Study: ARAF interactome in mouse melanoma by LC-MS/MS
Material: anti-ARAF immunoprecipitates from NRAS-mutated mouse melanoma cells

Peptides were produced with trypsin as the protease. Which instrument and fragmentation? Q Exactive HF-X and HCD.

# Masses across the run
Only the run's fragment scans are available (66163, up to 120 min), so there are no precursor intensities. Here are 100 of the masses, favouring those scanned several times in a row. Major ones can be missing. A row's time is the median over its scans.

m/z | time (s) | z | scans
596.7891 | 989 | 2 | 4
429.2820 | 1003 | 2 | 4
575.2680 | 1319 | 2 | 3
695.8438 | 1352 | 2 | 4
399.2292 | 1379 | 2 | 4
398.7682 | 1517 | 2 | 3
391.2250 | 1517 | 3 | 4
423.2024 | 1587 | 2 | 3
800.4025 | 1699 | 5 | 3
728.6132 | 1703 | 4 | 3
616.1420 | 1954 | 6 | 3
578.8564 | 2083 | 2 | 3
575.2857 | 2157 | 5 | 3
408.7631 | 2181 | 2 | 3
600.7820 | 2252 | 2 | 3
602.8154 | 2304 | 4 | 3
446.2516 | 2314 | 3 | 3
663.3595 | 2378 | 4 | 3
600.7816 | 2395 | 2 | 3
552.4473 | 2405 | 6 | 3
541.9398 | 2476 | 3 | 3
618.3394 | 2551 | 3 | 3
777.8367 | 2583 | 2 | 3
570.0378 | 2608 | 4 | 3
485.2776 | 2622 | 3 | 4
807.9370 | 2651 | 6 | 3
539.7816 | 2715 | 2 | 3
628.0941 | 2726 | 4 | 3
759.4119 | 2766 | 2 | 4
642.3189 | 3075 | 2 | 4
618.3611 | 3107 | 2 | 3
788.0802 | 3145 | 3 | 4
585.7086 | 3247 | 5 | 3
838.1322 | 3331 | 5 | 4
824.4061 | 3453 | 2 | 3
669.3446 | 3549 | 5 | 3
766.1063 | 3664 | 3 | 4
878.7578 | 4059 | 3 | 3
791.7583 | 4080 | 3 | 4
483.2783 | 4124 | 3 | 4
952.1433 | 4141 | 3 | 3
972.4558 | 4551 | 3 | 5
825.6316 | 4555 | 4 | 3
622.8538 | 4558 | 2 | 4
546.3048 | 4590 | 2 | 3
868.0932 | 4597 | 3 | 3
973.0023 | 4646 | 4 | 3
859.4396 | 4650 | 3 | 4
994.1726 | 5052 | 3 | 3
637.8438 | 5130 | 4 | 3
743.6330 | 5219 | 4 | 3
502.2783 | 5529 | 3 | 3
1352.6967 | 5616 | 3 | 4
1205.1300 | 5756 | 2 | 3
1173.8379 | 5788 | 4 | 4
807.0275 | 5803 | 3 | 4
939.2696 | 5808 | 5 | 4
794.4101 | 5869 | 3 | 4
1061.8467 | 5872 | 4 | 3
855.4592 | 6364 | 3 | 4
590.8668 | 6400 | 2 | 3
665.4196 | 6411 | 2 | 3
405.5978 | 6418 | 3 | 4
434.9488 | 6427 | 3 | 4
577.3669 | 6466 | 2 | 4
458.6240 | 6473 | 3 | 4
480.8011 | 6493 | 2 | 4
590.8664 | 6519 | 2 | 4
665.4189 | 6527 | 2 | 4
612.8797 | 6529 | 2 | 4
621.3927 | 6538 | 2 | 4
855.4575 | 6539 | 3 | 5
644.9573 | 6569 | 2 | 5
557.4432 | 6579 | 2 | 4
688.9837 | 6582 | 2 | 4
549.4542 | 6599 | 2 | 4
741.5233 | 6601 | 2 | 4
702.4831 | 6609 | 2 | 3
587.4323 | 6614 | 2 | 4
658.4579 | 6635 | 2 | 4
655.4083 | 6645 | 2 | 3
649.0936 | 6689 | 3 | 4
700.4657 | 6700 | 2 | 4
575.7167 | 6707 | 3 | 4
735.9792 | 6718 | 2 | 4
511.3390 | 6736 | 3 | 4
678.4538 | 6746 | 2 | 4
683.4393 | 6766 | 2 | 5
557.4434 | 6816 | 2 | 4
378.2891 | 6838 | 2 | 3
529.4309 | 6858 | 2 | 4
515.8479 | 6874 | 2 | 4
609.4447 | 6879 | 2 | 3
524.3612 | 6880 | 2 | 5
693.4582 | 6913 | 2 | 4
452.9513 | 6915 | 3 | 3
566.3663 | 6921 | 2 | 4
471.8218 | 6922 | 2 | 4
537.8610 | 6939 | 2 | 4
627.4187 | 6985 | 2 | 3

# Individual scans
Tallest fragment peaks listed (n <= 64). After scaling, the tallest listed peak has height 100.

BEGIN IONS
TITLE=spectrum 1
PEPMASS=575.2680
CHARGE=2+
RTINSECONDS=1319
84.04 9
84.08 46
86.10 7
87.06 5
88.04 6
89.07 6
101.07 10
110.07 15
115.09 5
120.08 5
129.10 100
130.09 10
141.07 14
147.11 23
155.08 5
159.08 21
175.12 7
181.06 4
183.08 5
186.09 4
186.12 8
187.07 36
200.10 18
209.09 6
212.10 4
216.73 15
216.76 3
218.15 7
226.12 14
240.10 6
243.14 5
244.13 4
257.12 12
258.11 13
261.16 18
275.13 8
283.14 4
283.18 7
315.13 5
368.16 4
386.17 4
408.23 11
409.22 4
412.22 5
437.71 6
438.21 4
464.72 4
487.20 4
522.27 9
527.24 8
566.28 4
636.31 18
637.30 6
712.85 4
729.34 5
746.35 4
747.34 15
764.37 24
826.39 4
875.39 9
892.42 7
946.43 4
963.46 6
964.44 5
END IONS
Best hit: ADAQQNNFNK
Estimated probability: 75%
Runners-up: something else [25%]
What each peak is: 84.04 = imm. Q-NH3, 84.08 = imm. K-NH3, 87.06 = imm. N, 88.04 = imm. D, 101.07 = imm. Q, 120.08 = imm. F, 129.10 = y1-H2O, 130.09 = y1-NH3, 147.11 = y1, 159.08 = a2, 187.07 = b2, 240.10 = b3-H2O, 243.14 = y2-H2O, 244.13 = y2-NH3, 258.11 = b3, 261.16 = y2, 315.13 = internal DAQ, 368.16 = b4-H2O, 386.17 = b4, 408.23 = y3, 438.21 = y7-NH3++, 522.27 = y4, 636.31 = y5, 747.34 = y6-NH3, 764.37 = y6, 875.39 = y7-NH3, 892.42 = y7, 946.43 = y8-NH3, 963.46 = y8

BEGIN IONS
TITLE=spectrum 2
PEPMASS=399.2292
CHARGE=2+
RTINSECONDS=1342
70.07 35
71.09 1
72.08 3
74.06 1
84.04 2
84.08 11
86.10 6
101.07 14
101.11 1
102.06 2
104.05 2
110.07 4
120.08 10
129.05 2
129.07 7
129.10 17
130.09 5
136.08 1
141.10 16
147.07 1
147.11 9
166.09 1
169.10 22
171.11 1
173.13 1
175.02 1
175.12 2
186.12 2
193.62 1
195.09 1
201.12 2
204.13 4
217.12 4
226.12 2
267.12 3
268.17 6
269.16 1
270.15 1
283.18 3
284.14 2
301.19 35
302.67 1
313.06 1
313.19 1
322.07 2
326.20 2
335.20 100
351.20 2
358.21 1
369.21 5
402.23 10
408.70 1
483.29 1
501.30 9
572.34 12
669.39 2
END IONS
Best hit: GAPAVTPGK
Estimated probability: 99%
Runners-up: n/a
What each peak is: 70.07 = imm. P, 72.08 = imm. V, 74.06 = imm. T, 84.08 = imm. K-NH3, 101.07 = a2, 101.11 = imm. K, 129.07 = b2, 129.10 = y1-H2O, 130.09 = y1-NH3, 141.10 = internal AP-CO, 147.11 = y1, 169.10 = internal AP, 171.11 = internal AV, 173.13 = internal VT-CO, 186.12 = y2-H2O, 201.12 = internal VT, 204.13 = y2, 226.12 = b3, 268.17 = internal PAV, 283.18 = y3-H2O, 301.19 = y3, 326.20 = y7-H2O++, 335.20 = y7++, 369.21 = internal PAVT, 402.23 = y4, 483.29 = y5-H2O, 501.30 = y5, 572.34 = y6, 669.39 = y7

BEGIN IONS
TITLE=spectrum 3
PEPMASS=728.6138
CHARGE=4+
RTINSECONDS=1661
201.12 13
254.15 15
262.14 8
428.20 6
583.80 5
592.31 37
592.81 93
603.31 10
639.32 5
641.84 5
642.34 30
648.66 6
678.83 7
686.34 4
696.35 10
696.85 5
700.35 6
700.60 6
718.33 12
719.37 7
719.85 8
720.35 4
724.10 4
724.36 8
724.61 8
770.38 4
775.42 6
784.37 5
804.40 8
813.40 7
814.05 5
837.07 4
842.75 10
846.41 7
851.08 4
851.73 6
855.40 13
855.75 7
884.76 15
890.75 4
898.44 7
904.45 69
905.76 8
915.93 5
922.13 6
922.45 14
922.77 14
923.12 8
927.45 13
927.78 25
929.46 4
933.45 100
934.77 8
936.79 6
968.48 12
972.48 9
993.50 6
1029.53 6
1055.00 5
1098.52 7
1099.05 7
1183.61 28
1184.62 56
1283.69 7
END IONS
Best hit: LSGQDVERGTFSHRHHVLHDQNVDK
Estimated probability: 99%
Runners-up: n/a
What each peak is: 201.12 = b2, 262.14 = y2, 428.20 = y7++, 603.31 = y5, 648.66 = b17+++, 700.35 = y24++++, 700.60 = y24++++ 13C, 718.33 = y6, 724.36 = precursor-NH3++++, 724.61 = precursor-NH3++++ 13C, 770.38 = b20+++, 804.40 = y20+++, 842.75 = y21+++, 851.08 = b22+++, 855.40 = y7, 904.45 = y23+++, 922.45 = b24+++, 933.45 = y24+++, 968.48 = y8, 972.48 = b17++

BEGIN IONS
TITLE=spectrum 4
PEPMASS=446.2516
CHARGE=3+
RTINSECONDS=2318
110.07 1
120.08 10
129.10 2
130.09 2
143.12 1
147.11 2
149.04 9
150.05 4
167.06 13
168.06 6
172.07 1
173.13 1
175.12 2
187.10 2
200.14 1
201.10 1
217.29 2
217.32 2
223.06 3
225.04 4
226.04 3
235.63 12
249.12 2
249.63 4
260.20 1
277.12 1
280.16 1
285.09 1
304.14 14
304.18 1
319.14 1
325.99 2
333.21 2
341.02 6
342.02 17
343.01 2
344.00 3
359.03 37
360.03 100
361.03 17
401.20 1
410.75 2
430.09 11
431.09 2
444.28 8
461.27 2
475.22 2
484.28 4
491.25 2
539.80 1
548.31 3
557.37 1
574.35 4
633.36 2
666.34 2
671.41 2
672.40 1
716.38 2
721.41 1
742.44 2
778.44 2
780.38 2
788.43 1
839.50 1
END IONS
Best hit: RM[Oxidation]PPPANLPSLK
Estimated probability: 90%
Runners-up: n/a
What each peak is: 129.10 = y1-H2O, 130.09 = y1-NH3, 147.11 = y1, 201.10 = b3++, 249.63 = b4++, 260.20 = y2, 304.14 = b2, 401.20 = b3, 444.28 = y4, 557.37 = y5, 666.34 = b6, 671.41 = y6, 716.38 = b7-CH4SO, 742.44 = y7, 780.38 = b7, 839.50 = y8

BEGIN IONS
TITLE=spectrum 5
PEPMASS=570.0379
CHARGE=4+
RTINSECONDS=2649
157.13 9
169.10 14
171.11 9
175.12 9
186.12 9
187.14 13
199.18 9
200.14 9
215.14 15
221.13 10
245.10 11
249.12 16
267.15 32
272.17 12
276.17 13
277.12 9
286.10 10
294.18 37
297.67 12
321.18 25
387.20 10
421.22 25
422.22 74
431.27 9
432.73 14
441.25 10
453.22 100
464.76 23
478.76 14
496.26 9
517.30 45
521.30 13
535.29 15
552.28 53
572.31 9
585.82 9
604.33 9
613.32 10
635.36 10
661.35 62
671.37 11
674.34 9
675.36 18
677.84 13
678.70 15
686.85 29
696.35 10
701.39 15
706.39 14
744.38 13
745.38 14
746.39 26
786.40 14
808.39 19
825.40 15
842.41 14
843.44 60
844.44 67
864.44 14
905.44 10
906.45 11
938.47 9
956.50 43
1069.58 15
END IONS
Best hit: GKEKEVDGLLTSDPM[Oxidation]GSPVSSK
Estimated probability: 99%
Runners-up: n/a
What each peak is: 169.10 = b2-NH3, 171.11 = internal GL, 186.12 = b2, 187.14 = internal LT-CO, 215.14 = internal LT, 245.10 = internal PM[Oxidation], 321.18 = y3, 421.22 = y9-CH4SO++, 453.22 = y9++, 478.76 = b9++, 517.30 = y5, 535.29 = b10++, 572.31 = b5, 585.82 = b11++, 604.33 = y6, 661.35 = y7, 671.37 = b6, 677.84 = b13-H2O++, 686.85 = b13++, 744.38 = y8-CH4SO, 746.39 = y15++, 786.40 = b7, 808.39 = y8, 825.40 = b8-H2O, 843.44 = b8, 905.44 = y9, 956.50 = b9, 1069.58 = b10

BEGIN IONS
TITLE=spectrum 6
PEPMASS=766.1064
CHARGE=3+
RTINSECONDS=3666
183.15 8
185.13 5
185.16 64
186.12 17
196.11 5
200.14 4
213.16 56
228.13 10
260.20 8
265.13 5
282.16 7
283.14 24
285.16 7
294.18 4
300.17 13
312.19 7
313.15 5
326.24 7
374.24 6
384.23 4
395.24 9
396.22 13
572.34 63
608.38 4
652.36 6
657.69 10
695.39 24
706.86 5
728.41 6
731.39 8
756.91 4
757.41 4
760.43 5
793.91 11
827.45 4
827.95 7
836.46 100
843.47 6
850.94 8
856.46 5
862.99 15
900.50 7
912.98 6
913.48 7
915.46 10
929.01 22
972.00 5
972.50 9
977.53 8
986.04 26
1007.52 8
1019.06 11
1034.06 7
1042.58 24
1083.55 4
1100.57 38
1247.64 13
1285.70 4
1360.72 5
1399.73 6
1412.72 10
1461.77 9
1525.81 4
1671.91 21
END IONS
Best hit: LVINGKPITIFQERDPTNIK
Estimated probability: 99%
Runners-up: n/a
What each peak is: 185.16 = a2, 186.12 = internal GK, 200.14 = internal IN-CO, 213.16 = b2, 228.13 = internal IN, 260.20 = y2, 285.16 = internal ING, 294.18 = internal PIT-H2O, 300.17 = internal NGK, 312.19 = internal PIT, 313.15 = internal PTN, 326.24 = b3, 374.24 = y3, 384.23 = internal VING, 572.34 = y5, 657.69 = y17+++, 695.39 = y18+++, 728.41 = y19+++, 731.39 = y12++, 760.43 = precursor-NH3+++, 827.45 = y14-H2O++, 827.95 = y14-NH3++, 836.46 = y14++, 843.47 = y7, 862.99 = b15++, 900.50 = y15++, 929.01 = y16++, 972.50 = y8, 977.53 = y17-NH3++, 986.04 = y17++, 1019.06 = b18++, 1034.06 = y18-NH3++, 1042.58 = y18++, 1083.55 = y9-NH3, 1100.57 = y9, 1247.64 = y10, 1360.72 = y11, 1461.77 = y12, 1671.91 = y14

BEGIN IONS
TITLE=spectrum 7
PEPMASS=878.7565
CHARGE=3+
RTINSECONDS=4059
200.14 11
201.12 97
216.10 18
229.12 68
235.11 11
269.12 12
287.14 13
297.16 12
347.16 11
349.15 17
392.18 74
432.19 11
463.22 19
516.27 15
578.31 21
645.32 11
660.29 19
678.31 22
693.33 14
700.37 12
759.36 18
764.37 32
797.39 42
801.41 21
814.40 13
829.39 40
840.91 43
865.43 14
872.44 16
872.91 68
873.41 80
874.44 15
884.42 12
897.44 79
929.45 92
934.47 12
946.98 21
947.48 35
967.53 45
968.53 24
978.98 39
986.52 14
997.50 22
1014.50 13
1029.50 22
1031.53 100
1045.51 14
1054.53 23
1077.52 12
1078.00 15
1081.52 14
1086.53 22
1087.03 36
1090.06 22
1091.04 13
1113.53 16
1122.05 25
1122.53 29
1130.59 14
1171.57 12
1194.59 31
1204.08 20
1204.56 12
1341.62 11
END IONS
Best hit: DLYANTVLSGGTTM[Oxidation]YPGIADRM[Oxidation]QK
Estimated probability: 50%
Runners-up: DLYANTVLSGGTTM[Oxidation]YPGLADRM[Oxidation]QK [50%]
The sequence fits with Ile and with Leu.
What each peak is under the best match: 201.12 = a2, 216.10 = internal NT, 229.12 = b2, 235.11 = internal YA, 269.12 = internal ANT-H2O, 287.14 = internal ANT, 349.15 = internal YAN, 392.18 = b3, 463.22 = b4, 516.27 = y9++, 578.31 = y4, 660.29 = b6-H2O, 678.31 = b6, 693.33 = y5, 700.37 = y6-CH4SO, 759.36 = b7-H2O, 764.37 = y6, 797.39 = y15-CH4SO++, 829.39 = y15++, 840.91 = y16-CH4SO++, 872.44 = b8-H2O, 872.91 = y16++, 873.41 = y16++ 13C, 897.44 = y17-CH4SO++, 929.45 = y17++, 934.47 = y8, 946.98 = y18-CH4SO++, 947.48 = y18-CH4SO++ 13C, 967.53 = y9-CH4SO, 978.98 = y18++, 997.50 = y19-CH4SO++, 1014.50 = y9-NH3, 1029.50 = y19++, 1031.53 = y9, 1054.53 = y20-CH4SO++, 1077.52 = y20-H2O++, 1078.00 = y20-NH3++, 1086.53 = y20++, 1087.03 = y20++ 13C, 1113.53 = y21-NH3++, 1122.05 = y21++, 1194.59 = y10, 1341.62 = y11

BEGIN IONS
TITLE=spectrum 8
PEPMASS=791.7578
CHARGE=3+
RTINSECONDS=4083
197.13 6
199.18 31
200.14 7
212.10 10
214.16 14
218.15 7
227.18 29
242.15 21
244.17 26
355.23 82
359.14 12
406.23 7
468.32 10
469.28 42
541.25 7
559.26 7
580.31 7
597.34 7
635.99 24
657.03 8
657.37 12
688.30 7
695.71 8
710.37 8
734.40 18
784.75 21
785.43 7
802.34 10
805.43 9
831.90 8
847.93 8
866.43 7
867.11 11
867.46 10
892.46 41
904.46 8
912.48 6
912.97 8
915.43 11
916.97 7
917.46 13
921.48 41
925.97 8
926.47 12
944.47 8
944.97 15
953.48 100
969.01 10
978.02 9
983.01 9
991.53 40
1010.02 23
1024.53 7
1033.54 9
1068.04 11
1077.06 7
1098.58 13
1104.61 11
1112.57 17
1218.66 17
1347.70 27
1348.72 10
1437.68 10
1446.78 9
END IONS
Best hit: LLQLPNM[Oxidation]TVENIVSAHQPQPK
Estimated probability: 99%
Runners-up: n/a
What each peak is: 199.18 = a2, 212.10 = internal PN, 214.16 = internal LQ-CO, 227.18 = b2, 242.15 = internal LQ, 244.17 = y2, 355.23 = b3, 359.14 = internal PNM[Oxidation], 468.32 = b4, 469.28 = y4, 559.26 = internal PNM[Oxidation]TV, 580.31 = y5-NH3, 597.34 = y5, 688.30 = internal PNM[Oxidation]TVE, 734.40 = y6, 805.43 = y7, 847.93 = y15++, 892.46 = y8, 921.48 = y17-CH4SO++, 944.97 = y17-NH3++, 953.48 = y17++, 978.02 = y18-CH4SO++, 991.53 = y9, 1010.02 = y18++, 1104.61 = y10, 1218.66 = y11, 1347.70 = y12, 1446.78 = y13

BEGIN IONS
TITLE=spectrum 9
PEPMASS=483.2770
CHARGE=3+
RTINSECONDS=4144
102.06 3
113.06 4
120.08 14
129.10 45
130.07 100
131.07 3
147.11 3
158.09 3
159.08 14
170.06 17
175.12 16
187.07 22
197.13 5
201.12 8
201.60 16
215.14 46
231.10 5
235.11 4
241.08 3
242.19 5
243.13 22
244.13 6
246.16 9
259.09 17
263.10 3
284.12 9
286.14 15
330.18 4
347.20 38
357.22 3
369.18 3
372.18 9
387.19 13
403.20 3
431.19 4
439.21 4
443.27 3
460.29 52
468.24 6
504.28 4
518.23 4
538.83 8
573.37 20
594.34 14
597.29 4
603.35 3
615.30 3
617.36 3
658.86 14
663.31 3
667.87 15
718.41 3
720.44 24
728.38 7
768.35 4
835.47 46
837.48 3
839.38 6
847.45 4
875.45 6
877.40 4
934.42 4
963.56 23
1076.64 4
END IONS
Best hit: IEEIKDFLLTAR
Estimated probability: 99%
Runners-up: n/a
What each peak is: 102.06 = imm. E, 120.08 = imm. F, 158.09 = y1-NH3, 175.12 = y1, 215.14 = a2, 231.10 = internal EE-CO, 235.11 = internal DF-CO, 241.08 = internal EE-H2O, 242.19 = internal IK, 243.13 = b2, 244.13 = internal KD, 246.16 = y2, 259.09 = internal EE, 263.10 = internal DF, 330.18 = y3-NH3, 347.20 = y3, 357.22 = internal IKD, 372.18 = b3, 443.27 = y4-NH3, 460.29 = y4, 504.28 = internal IKDF, 538.83 = y9++, 573.37 = y5, 594.34 = y10-H2O++, 603.35 = y10++, 658.86 = y11-H2O++, 667.87 = y11++, 720.44 = y6, 728.38 = b6, 835.47 = y7, 847.45 = a7, 875.45 = b7, 963.56 = y8, 1076.64 = y9

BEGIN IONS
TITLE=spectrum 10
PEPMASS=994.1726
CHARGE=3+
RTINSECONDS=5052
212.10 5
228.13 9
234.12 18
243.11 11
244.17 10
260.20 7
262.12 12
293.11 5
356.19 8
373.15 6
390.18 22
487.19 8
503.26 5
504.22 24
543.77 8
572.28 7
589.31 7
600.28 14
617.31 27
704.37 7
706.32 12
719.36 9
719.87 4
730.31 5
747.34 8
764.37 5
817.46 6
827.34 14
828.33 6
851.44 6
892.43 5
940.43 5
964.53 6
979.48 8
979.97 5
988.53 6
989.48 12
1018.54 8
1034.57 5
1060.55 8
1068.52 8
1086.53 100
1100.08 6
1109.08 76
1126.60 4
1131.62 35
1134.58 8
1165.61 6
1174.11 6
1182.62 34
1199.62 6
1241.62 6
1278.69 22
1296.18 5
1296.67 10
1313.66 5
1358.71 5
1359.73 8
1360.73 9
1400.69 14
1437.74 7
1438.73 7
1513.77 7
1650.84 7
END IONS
Best hit: NFQNIFPPSATLHLSNIPPSVSEDDLK
Estimated probability: 99%
Runners-up: n/a
What each peak is: 228.13 = internal NI, 234.12 = a2, 243.11 = internal QN, 260.20 = y2, 262.12 = b2, 356.19 = internal QNI, 373.15 = b3-NH3, 390.18 = b3, 487.19 = b4-NH3, 503.26 = internal FQNI, 504.22 = b4, 543.77 = y10++, 589.31 = a5, 600.28 = b5-NH3, 617.31 = b5, 706.32 = y6, 747.34 = b6-NH3, 764.37 = b6, 892.43 = y8, 989.48 = y9, 1060.55 = y20++, 1068.52 = y10-H2O, 1086.53 = y10, 1100.08 = y21-H2O++, 1109.08 = y21++, 1182.62 = y22++, 1199.62 = y11, 1296.18 = y24++, 1296.67 = y24++ 13C, 1313.66 = y12, 1400.69 = y13, 1513.77 = y14, 1650.84 = y15

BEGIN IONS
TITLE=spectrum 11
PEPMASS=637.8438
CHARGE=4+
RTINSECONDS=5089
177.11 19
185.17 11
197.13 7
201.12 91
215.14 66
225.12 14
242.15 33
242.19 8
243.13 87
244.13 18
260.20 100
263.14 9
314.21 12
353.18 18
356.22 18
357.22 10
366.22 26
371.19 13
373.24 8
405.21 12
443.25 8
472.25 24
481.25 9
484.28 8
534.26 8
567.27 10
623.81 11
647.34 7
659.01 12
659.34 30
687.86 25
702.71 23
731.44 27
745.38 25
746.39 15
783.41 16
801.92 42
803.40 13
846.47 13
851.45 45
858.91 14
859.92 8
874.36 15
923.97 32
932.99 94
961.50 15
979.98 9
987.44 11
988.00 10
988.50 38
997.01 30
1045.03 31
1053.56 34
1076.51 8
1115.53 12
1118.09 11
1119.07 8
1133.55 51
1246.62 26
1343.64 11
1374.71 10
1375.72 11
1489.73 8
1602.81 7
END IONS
Best hit: TVLELQYVLDKLGDDDVRTDLK
Estimated probability: 99%
Runners-up: n/a
What each peak is: 201.12 = b2, 215.14 = internal LE-CO, 225.12 = internal LE-H2O, 242.15 = internal LQ, 242.19 = y2-H2O, 243.13 = internal LE, 244.13 = internal LE 13C, 260.20 = y2, 263.14 = internal YV, 314.21 = b3, 353.18 = internal ELQ-H2O, 356.22 = internal LEL, 357.22 = y3-H2O, 366.22 = y6++, 371.19 = internal ELQ, 405.21 = internal LQY, 443.25 = b4, 472.25 = y8-H2O++, 481.25 = y8++, 484.28 = internal LELQ, 534.26 = internal ELQY, 567.27 = y10++, 623.81 = y11++, 687.86 = y12++, 702.71 = y18+++, 731.44 = y6, 745.38 = y13++, 783.41 = y20+++, 801.92 = y14++, 846.47 = y7, 851.45 = y15++, 932.99 = y16++, 961.50 = y8, 988.00 = y17-H2O++, 988.50 = y17-NH3++, 997.01 = y17++, 1053.56 = y18++, 1076.51 = y9, 1115.53 = y10-H2O, 1133.55 = y10, 1246.62 = y11, 1374.71 = y12, 1375.72 = y12 13C

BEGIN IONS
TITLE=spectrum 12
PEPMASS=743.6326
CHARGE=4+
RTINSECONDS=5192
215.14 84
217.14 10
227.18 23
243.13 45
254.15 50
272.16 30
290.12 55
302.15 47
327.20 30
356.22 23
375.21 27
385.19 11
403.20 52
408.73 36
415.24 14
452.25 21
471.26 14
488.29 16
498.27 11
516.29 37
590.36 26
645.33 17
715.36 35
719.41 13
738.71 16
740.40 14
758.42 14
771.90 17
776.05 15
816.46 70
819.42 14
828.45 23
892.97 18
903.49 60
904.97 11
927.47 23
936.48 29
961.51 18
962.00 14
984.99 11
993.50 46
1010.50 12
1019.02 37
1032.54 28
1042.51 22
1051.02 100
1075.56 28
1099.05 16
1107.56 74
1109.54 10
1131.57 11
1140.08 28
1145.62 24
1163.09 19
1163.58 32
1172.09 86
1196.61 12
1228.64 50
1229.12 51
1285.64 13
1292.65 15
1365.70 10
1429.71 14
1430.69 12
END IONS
Best hit: ITGMLLEIDNSELLHM[Oxidation]LESPESLRSK
Estimated probability: 99%
Runners-up: n/a
What each peak is: 215.14 = b2, 227.18 = internal LL, 243.13 = internal LE, 254.15 = b3-H2O, 272.16 = b3, 290.12 = internal TGM, 302.15 = internal GML, 356.22 = internal LLE, 375.21 = a4, 385.19 = b4-H2O, 403.20 = b4, 408.73 = y7++, 415.24 = internal GMLL, 452.25 = y8++, 488.29 = a5, 498.27 = b5-H2O, 516.29 = b5, 590.36 = y5, 715.36 = y12++, 719.41 = y6, 738.71 = y19+++, 740.40 = b7-H2O, 758.42 = b7, 771.90 = y13++, 816.46 = y7, 819.42 = y21+++, 828.45 = y14++, 892.97 = y15++, 903.49 = y8, 927.47 = y16-H2O++, 936.48 = y16++, 961.51 = y17-CH4SO++, 984.99 = y17-NH3++, 993.50 = y17++, 1019.02 = y18-CH4SO++, 1032.54 = y9, 1042.51 = y18-NH3++, 1051.02 = y18++, 1075.56 = y19-CH4SO++, 1099.05 = y19-NH3++, 1107.56 = y19++, 1140.08 = y20-CH4SO++, 1145.62 = y10, 1163.58 = y20-NH3++, 1172.09 = y20++, 1292.65 = y11

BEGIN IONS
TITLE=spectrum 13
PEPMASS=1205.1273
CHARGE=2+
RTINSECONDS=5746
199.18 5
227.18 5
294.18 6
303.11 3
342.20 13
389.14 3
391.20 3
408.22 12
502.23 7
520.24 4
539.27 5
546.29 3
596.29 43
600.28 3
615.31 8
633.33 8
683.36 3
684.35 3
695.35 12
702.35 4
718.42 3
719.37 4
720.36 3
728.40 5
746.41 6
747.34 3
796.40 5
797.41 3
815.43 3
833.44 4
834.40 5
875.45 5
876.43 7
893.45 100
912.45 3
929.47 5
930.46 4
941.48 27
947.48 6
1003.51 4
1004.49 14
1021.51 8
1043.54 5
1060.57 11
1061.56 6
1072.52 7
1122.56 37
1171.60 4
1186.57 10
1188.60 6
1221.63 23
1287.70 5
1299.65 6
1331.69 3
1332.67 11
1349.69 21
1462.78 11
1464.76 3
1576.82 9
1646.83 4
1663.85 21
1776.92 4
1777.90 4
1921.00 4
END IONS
Best hit: LLDFGSLSNLQVTQPTVGMNFK
Estimated probability: 99%
Runners-up: n/a
What each peak is: 199.18 = a2, 227.18 = b2, 294.18 = y2, 303.11 = internal GMN, 342.20 = b3, 391.20 = y3-NH3, 408.22 = y3, 539.27 = y4, 546.29 = b5, 596.29 = y5, 615.31 = b6-H2O, 633.33 = b6, 695.35 = y6, 718.42 = a7, 728.40 = b7-H2O, 746.41 = b7, 796.40 = y7, 815.43 = b8-H2O, 833.44 = b8, 875.45 = y8-H2O, 876.43 = y8-NH3, 893.45 = y8, 929.47 = b9-H2O, 930.46 = b9-NH3, 947.48 = b9, 1003.51 = y9-H2O, 1004.49 = y9-NH3, 1021.51 = y9, 1043.54 = b10-NH3, 1060.57 = b10, 1122.56 = y10, 1171.60 = b11-NH3, 1221.63 = y11, 1287.70 = b12, 1331.69 = y12-H2O, 1332.67 = y12-NH3, 1349.69 = y12, 1462.78 = y13, 1576.82 = y14, 1646.83 = y15-NH3, 1663.85 = y15, 1776.92 = y16, 1921.00 = y18

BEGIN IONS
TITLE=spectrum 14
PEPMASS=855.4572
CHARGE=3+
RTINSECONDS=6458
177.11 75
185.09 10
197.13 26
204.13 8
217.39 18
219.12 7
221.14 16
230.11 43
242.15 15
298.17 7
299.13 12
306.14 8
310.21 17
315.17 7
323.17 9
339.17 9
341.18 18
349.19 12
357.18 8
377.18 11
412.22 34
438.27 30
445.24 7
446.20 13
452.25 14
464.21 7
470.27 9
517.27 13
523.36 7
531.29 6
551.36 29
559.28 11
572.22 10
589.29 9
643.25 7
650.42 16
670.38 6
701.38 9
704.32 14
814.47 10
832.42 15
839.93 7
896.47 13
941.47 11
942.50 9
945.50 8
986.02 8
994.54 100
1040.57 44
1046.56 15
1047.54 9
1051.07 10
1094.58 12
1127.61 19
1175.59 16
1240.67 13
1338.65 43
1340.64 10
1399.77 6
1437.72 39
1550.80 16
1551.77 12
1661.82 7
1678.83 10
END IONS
Best hit: TGAFSIPVIQIVYETLKDQQEGK
Estimated probability: 99%
Runners-up: n/a
What each peak is: 197.13 = internal PV, 204.13 = y2, 230.11 = b3, 242.15 = internal IQ, 298.17 = internal SIP, 306.14 = internal AFS, 310.21 = internal IPV, 315.17 = y3-H2O, 349.19 = a4, 377.18 = b4, 438.27 = internal PVIQ, 445.24 = internal FSIP, 446.20 = b5-H2O, 464.21 = b5, 551.36 = internal PVIQI, 559.28 = b6-H2O, 589.29 = y5, 650.42 = internal PVIQIV, 704.32 = y6, 832.42 = y7, 839.93 = y14++, 896.47 = y15++, 945.50 = y8, 986.02 = y17-NH3++, 994.54 = y17++, 1046.56 = y9, 1051.07 = y18++, 1094.58 = y19++, 1175.59 = y10, 1338.65 = y11, 1437.72 = y12, 1550.80 = y13, 1661.82 = y14-NH3, 1678.83 = y14

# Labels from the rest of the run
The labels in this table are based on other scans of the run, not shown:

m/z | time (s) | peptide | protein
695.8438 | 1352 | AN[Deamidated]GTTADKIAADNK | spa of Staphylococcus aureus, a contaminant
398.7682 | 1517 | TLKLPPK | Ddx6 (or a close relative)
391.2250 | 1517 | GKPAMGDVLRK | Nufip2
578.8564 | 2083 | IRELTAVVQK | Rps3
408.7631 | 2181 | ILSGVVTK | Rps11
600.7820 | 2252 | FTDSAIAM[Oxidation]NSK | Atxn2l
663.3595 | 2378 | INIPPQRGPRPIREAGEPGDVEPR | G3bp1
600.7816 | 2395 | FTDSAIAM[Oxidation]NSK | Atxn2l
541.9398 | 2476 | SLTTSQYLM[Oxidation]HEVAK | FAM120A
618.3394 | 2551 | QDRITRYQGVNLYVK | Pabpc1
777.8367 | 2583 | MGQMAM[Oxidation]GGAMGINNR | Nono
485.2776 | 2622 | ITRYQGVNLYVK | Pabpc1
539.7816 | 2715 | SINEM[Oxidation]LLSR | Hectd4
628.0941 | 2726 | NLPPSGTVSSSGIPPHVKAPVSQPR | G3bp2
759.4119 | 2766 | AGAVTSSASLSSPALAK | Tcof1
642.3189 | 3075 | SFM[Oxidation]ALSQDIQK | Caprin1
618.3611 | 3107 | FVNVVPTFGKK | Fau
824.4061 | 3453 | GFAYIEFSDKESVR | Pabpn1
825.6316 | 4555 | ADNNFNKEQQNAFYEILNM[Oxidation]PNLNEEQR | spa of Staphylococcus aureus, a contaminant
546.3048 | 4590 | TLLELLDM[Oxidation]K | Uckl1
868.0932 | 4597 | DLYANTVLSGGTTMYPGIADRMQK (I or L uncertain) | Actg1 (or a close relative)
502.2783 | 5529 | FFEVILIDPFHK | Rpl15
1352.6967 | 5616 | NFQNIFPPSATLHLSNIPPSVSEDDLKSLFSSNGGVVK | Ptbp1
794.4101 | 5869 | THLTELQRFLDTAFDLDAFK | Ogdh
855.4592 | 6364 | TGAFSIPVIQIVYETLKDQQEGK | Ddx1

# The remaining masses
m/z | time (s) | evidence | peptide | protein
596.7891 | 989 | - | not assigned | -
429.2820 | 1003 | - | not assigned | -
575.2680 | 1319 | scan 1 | ADAQQNNFNK (uncertain) | -
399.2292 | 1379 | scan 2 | GAPAVTPGK | Tcof1
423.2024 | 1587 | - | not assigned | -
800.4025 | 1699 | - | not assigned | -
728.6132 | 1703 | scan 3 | LSGQDVERGTFSHRHHVLHDQNVDK | Ogdh
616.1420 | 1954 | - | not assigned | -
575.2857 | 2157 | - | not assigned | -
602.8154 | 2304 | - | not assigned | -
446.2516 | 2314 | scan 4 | RM[Oxidation]PPPANLPSLK | Prrc2c (or a close relative)
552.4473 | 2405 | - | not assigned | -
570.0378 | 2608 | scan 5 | GKEKEVDGLLTSDPM[Oxidation]GSPVSSK | Atxn2l
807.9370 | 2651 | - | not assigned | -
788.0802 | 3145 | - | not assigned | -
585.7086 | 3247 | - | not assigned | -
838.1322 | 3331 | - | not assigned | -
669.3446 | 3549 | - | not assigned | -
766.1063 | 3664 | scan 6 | LVINGKPITIFQERDPTNIK | Gapdh
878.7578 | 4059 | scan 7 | DLYANTVLSGGTTM[Oxidation]YPGIADRM[Oxidation]QK (I or L uncertain) | Actg1 (or a close relative)
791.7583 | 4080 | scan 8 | LLQLPNM[Oxidation]TVENIVSAHQPQPK | Ubap2
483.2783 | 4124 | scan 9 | IEEIKDFLLTAR | Rpl38
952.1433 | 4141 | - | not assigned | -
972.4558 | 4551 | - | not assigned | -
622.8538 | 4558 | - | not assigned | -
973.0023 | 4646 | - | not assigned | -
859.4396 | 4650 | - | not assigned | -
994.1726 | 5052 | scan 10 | NFQNIFPPSATLHLSNIPPSVSEDDLK | Ptbp1
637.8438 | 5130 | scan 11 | TVLELQYVLDKLGDDDVRTDLK | Caprin1
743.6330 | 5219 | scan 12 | ITGMLLEIDNSELLHM[Oxidation]LESPESLRSK | Pabpc1
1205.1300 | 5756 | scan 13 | LLDFGSLSNLQVTQPTVGMNFK | Rps17
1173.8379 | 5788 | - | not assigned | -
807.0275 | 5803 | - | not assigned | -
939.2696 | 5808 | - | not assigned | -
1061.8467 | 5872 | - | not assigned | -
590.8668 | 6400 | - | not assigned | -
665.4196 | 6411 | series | likely a PEG-type polymer or detergent, in a series with steps of C2H4O | -
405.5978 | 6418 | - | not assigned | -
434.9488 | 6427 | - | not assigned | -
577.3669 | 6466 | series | likely a PEG-type polymer or detergent, in a series with steps of C2H4O | -
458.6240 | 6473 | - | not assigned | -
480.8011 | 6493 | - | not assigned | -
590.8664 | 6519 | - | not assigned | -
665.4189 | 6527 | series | likely a PEG-type polymer or detergent, in a series with steps of C2H4O | -
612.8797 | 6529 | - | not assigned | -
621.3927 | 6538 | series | likely a PEG-type polymer or detergent, in a series with steps of C2H4O | -
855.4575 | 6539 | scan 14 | TGAFSIPVIQIVYETLKDQQEGK | Ddx1
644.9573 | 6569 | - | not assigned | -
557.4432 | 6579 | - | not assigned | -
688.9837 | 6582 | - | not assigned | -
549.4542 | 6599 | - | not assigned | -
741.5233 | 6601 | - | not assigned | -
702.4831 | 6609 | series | likely a PEG-type polymer or detergent, in a series with steps of C2H4O | -
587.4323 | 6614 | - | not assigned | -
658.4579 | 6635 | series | likely a PEG-type polymer or detergent, in a series with steps of C2H4O | -
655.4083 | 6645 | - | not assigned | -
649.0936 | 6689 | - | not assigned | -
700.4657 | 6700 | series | likely a PEG-type polymer or detergent, in a series with steps of C2H4O | -
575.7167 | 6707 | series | likely a PEG-type polymer or detergent, in a series with steps of C2H4O | -
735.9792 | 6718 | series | likely a PEG-type polymer or detergent, in a series with steps of C2H4O | -
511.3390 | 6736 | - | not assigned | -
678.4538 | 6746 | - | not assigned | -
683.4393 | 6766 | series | likely a PEG-type polymer or detergent, in a series with steps of C2H4O | -
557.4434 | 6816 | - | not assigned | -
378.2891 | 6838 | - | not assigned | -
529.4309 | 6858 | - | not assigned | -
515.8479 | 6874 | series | likely a PEG-type polymer or detergent, in a series with steps of C2H4O | -
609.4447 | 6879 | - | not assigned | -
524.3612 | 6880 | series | likely a PEG-type polymer or detergent, in a series with steps of C2H4O | -
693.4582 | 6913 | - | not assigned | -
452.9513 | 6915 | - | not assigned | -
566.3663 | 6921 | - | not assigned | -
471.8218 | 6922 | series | likely a PEG-type polymer or detergent, in a series with steps of C2H4O | -
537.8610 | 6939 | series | likely a PEG-type polymer or detergent, in a series with steps of C2H4O | -
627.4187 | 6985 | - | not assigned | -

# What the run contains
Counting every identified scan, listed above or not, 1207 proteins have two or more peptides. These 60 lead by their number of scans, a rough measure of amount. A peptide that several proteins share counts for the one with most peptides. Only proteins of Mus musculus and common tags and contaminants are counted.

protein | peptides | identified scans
Immunoglobulin G-binding protein A (spa, P38507, Staphylococcus aureus), a common contaminant | 105 | 480
Ataxin-2-like protein (Atxn2l, Q7TQH0) | 113 | 473
E3 ubiquitin-protein ligase MYCBP2 (Mycbp2, Q7TPH6) | 214 | 451
Treacle protein (Tcof1, O08784) | 158 | 441
Myosin-9 (Myh9, Q8VDD5) | 174 | 397
2-oxoglutarate dehydrogenase complex component E1 (Ogdh, Q60597) | 103 | 316
FMR1-interacting protein NUFIP2 (Nufip2, Q5F2E7) | 72 | 300
Plectin (Plec, Q9QXS1) | 197 | 271
Polyadenylate-binding protein 1 (Pabpc1, P29341) | 80 | 255
HECT domain E3 ubiquitin protein ligase 4 (Hectd4, E9Q2E4) | 149 | 253
AHNAK nucleoprotein (Ahnak, E9Q616) | 169 | 239
Protein PRRC2C (Prrc2c, Q3TLH4) | 118 | 226
Ras GTPase-activating protein-binding protein 2 (G3bp2, P97379) | 63 | 200
Actin, cytoplasmic 2 (Actg1, P63260) (or a close relative) | 47 | 199
Serine/threonine-protein kinase WNK1 (Wnk1, P83741) | 84 | 159
Probable ATP-dependent RNA helicase DDX6 (Ddx6, P54823) | 42 | 157
RNA-binding protein FXR1 (Fxr1, Q61584) | 70 | 154
E3 ubiquitin-protein ligase RBBP6 (Rbbp6, P97868) | 77 | 145
Polyadenylate-binding protein (Pabpc4, A3KFU5) | 54 | 131
Heterogeneous nuclear ribonucleoprotein M (Hnrnpm, Q9D0E1) | 57 | 127
Protein PRRC2A (Prrc2a, Q7TSC1) | 80 | 125
ATP-dependent RNA helicase DDX3X (Ddx3x, Q62167) | 69 | 123
ATP-dependent RNA helicase DDX1 (Ddx1, Q91VR5) | 52 | 121
Eukaryotic translation initiation factor 4 gamma 1 (Eif4g1, Q6NZJ6) | 71 | 118
Fragile X messenger ribonucleoprotein 1 (Fmr1, P35922) | 46 | 112
RNA-splicing ligase RtcB homolog (Rtcb, Q99LF4) | 38 | 112
Ras GTPase-activating protein-binding protein 1 (G3bp1, P97855) | 45 | 109
Heat shock cognate 71 kDa protein (Hspa8, P63017) | 45 | 109
Protein phosphatase 1 regulatory subunit 12A (Ppp1r12a, Q9DBR7) | 68 | 108
Vimentin (Vim, P20152) | 49 | 108
La-related protein 1 (Larp1, Q6ZQ58) | 65 | 104
Small ribosomal subunit protein eS1 (Rps3a, P97351) | 42 | 104
Eukaryotic translation initiation factor 3 subunit A (Eif3a, P23116) | 70 | 102
Constitutive coactivator of PPAR-gamma-like protein 1 (FAM120A, Q6A0A9) | 58 | 102
Elongation factor 1-alpha 1 (Eef1a1, P10126) | 35 | 94
Ribosome-binding protein 1 (Rrbp1, Q99PL5) | 66 | 93
Probable ATP-dependent RNA helicase DDX5 (Ddx5, Q61656) | 52 | 93
Endoplasmic reticulum chaperone BiP (Hspa5, P20029) | 45 | 89
Unconventional myosin-Ic (Myo1c, Q9WTI7) | 60 | 88
Protein FAM98A (Fam98a, Q3TJZ6) | 35 | 87
ATP-dependent RNA helicase DHX29 (Dhx29, Q6PGC1) | 60 | 85
Glyceraldehyde-3-phosphate dehydrogenase (Gapdh, P16858) | 21 | 85
Polypyrimidine tract-binding protein 1 (Ptbp1, P17225) | 32 | 83
Eukaryotic translation initiation factor 4 gamma 3 (Eif4g3, Q80XI3) | 55 | 81
Heterogeneous nuclear ribonucleoprotein K (Hnrnpk, P61979) | 42 | 81
Small ribosomal subunit protein eS24 (Rps24, P62849) | 19 | 81
Small ribosomal subunit protein eS4 (Rps4x, P62702) | 44 | 78
Protein LSM12 (Lsm12, Q9D0R8) | 16 | 78
Small ribosomal subunit protein eS17 (Rps17, P63276) | 18 | 77
Filamin A-interacting protein 1-like (Filip1l, Q6P6L0) | 51 | 75
Keratin, type II cytoskeletal 1 (KRT1, P04264, Homo sapiens), a common contaminant | 45 | 75
Myotubularin-related protein 13 (Sbf2, E9PXF8) | 59 | 74
FMR1 autosomal homolog 2 (Fxr2, A0A991EKZ2) | 35 | 74
Ubiquitin-associated protein 2 (Ubap2, Q91VX2) | 29 | 74
Ubiquitin carboxyl-terminal hydrolase 10 (Usp10, P52479) | 40 | 73
Small ribosomal subunit protein uS3 (Rps3, P62908) | 35 | 73
Splicing factor, proline- and glutamine-rich (Sfpq, Q8VIJ6) | 51 | 72
Small ribosomal subunit protein eS6 (Rps6, P62754) | 33 | 72
Keratin, type I cytoskeletal 9 (KRT9, P35527, Homo sapiens), a common contaminant | 33 | 72
Caprin-1 (Caprin1, Q60865) | 27 | 72